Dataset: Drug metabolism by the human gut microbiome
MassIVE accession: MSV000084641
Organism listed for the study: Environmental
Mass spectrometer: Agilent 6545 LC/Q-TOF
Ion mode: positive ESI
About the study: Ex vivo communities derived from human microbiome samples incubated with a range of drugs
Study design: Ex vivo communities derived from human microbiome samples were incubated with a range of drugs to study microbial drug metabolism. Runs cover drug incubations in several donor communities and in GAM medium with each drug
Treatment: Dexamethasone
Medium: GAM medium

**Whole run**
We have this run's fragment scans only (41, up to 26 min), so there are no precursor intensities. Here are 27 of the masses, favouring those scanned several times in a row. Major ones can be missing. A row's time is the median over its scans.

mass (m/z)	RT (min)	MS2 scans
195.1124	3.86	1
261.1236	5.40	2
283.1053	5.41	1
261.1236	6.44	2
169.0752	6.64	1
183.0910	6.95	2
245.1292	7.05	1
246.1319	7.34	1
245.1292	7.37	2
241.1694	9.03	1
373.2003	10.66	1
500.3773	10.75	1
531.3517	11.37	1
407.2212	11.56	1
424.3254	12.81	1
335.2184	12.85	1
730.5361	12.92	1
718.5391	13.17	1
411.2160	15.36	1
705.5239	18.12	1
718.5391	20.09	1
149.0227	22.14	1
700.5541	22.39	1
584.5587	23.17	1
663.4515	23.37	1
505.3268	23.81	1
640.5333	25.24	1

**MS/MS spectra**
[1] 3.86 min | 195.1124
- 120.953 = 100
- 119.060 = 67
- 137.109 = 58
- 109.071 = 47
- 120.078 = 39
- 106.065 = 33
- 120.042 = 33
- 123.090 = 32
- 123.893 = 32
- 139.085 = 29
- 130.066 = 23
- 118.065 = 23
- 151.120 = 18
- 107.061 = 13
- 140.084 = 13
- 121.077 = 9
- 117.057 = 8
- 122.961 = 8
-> Ion C10H15N2O2+, likely [M+H]+ of C10H14N2O2; structure open.

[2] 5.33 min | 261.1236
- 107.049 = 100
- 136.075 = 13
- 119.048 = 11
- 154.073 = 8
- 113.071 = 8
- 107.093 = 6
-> C14H16N2O3, [M+H]+: cyclo(tyrosyl-prolyl) or an isomer (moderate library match). O=C1NC(Cc2ccc(O)cc2)C(=O)N2CCCC12. Belongs to Organic acids and derivatives / Carboxylic acids and derivatives.
Annotated peaks: 107.049 C7H7O+ | 113.071 C5H9N2O+ | 119.048 C8H7O+ | 136.075 C8H10NO+

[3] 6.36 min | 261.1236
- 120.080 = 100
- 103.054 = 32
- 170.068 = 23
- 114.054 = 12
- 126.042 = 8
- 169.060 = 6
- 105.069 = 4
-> Level 3: C14H16N2O3 | [M+H]+ | cyclo(Phe-4-Hyp) or isomer | O=C1NC(Cc2ccccc2)C(=O)N2CC(O)CC12. Compound class: Organic acids and derivatives / Carboxylic acids and derivatives.
Annotated peaks: 103.054 C8H7+ | 105.069 C8H9+ | 114.054 C5H8NO2+ | 120.080 C8H10N+ | 169.060 C7H9N2O3+

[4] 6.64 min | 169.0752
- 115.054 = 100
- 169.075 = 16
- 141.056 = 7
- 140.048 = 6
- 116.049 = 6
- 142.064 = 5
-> [M+H]+ of Norharman (C11H8N2); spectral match. c1ccc2c(c1)[nH]c1cnccc12. (Indoles and derivatives).
Annotated peaks: 115.054 C9H7+ | 116.049 C8H6N+ | 140.048 C10H6N+ | 142.064 C10H8N+ | 169.075 C11H9N2+ (precursor)

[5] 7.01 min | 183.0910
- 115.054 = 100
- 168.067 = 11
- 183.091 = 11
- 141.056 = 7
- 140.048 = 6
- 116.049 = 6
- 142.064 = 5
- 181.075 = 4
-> Neutral formula C12H10N2 ([M+H]+); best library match Harman, SMILES Cc1nccc2c1[nH]c1ccccc12. Compound class: Alkaloids and derivatives > Harmala alkaloids.
Annotated peaks: 115.054 C9H7+ | 116.049 C8H6N+ | 140.048 C10H6N+ | 142.064 C10H8N+ | 183.091 C12H11N2+ (precursor)

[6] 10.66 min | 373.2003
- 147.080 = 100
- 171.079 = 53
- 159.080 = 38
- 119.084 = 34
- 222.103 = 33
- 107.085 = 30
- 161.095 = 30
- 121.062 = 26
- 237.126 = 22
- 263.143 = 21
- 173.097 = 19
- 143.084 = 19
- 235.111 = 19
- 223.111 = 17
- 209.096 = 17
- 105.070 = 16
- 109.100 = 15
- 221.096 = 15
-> Ion C22H29O5+, likely [M+H]+ of C22H28O5; structure open. Likely class: Steroids and steroid derivatives.
Annotated peaks: 105.070 C8H9+ | 107.085 C8H11+ | 109.100 C8H13+ | 119.084 C9H11+ | 143.084 C11H11+ | 147.080 C10H11O+ | 159.080 C11H11O+ | 161.095 C11H13O+ | 171.079 C12H11O+ | 173.097 C12H13O+ | 209.096 C15H13O+ | 223.111 C16H15O+ | 237.126 C17H17O+ | 263.143 C19H19O+

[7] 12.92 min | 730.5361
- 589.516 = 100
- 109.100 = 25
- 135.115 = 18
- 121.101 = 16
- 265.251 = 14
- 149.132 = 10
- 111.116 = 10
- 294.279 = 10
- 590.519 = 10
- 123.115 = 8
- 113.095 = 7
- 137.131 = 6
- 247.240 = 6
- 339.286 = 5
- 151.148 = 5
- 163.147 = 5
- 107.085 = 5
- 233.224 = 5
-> phosphatidylethanolamine; PE 35:2; C40H76NO8P; [M+H]+.
Annotated peaks: 107.085 C8H11+ | 109.100 C8H13+ | 111.116 C8H15+ | 113.095 C7H13O+ | 121.101 C9H13+ | 123.115 C9H15+ | 135.115 C10H15+ | 137.131 C10H17+ | 149.132 C11H17+ | 151.148 C11H19+ | 163.147 C12H19+ | 233.224 C17H29+ | 247.240 C18H31+ | 265.251 C18H33O+ | 294.279 C19H36NO+ | 339.286 C21H39O3+ | 589.516 C38H69O4+

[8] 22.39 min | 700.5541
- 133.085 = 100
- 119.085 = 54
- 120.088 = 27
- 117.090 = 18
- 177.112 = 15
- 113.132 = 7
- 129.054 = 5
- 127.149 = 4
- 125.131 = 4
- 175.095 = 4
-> Tentatively CCCCCCCCCCCCCCCCOCCOCCOCCOCCOCCOCCOCCOCCOCCOCCO or a related isomer (C36H74O11, [M+NH4]+).
Annotated peaks: 113.132 C8H17+ | 117.090 C6H13O2+ | 119.085 C9H11+ | 125.131 C9H17+ | 127.149 C9H19+ | 129.054 C6H9O3+ | 133.085 C6H13O3+ | 175.095 C8H15O4+ | 177.112 C8H17O4+

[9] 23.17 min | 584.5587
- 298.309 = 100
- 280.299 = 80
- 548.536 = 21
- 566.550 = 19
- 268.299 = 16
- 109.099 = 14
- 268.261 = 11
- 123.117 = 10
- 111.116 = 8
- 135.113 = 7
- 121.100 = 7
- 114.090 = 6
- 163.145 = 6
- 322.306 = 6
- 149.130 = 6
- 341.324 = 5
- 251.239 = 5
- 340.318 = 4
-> Ion C36H74NO4+, likely [M+H]+ of C36H73NO4; structure open. Likely class: Sphingolipids.
Annotated peaks: 109.099 C8H13+ | 111.116 C8H15+ | 114.090 C6H12NO+ | 121.100 C9H13+ | 123.117 C9H15+ | 268.261 C17H34NO+ | 268.299 C18H38N+ | 280.299 C19H38N+ | 298.309 C19H40NO+ | 340.318 C21H42NO2+ | 548.536 C36H70NO2+ | 566.550 C36H72NO3+

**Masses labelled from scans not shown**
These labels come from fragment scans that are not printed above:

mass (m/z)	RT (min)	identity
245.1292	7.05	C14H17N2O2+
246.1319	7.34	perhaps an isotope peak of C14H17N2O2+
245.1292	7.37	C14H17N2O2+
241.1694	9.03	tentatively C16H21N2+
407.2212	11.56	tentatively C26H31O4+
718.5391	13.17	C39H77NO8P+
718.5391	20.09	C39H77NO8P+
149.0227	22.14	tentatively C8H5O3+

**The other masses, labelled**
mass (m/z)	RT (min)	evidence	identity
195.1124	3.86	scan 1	probably C10H14N2O2 [M+H]+
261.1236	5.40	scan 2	tentatively cyclo(tyrosyl-prolyl) or an isomer, C14H16N2O3 [M+H]+
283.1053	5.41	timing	probably [M+Na]+ of the molecule that gives 261.1236 (tentatively cyclo(tyrosyl-prolyl) or an isomer)
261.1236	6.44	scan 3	tentatively cyclo(Phe-4-Hyp) or an isomer, C14H16N2O3 [M+H]+
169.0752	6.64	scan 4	putatively Norharman, C11H8N2 [M+H]+
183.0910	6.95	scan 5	putatively Harman, C12H10N2 [M+H]+
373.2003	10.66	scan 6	probably C22H28O5 [M+H]+
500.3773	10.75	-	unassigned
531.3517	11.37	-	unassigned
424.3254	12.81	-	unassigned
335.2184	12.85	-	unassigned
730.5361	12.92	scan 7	PE 35:2, C40H76NO8P [M+H]+
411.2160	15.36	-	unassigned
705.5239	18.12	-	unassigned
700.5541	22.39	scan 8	tentatively CCCCCCCCCCCCCCCCOCCOCCOCCOCCOCCOCCOCCOCCOCCOCCO or an isomer, C36H74O11 [M+NH4]+, usually a lab contaminant
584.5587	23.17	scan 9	probably C36H73NO4 [M+H]+
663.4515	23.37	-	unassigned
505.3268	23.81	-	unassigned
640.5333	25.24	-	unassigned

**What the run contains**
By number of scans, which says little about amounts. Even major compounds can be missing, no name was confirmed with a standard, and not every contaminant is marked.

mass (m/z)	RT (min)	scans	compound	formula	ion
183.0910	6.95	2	putatively Harman	C12H10N2	[M+H]+
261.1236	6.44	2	tentatively cyclo(Phe-4-Hyp) or an isomer	C14H16N2O3	[M+H]+
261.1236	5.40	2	tentatively cyclo(tyrosyl-prolyl) or an isomer	C14H16N2O3	[M+H]+
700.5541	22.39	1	tentatively CCCCCCCCCCCCCCCCOCCOCCOCCOCCOCCOCCOCCOCCOCCOCCO or an isomer, usually a lab contaminant	C36H74O11	[M+NH4]+
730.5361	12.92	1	PE 35:2	C40H76NO8P	[M+H]+
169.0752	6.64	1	putatively Norharman	C11H8N2	[M+H]+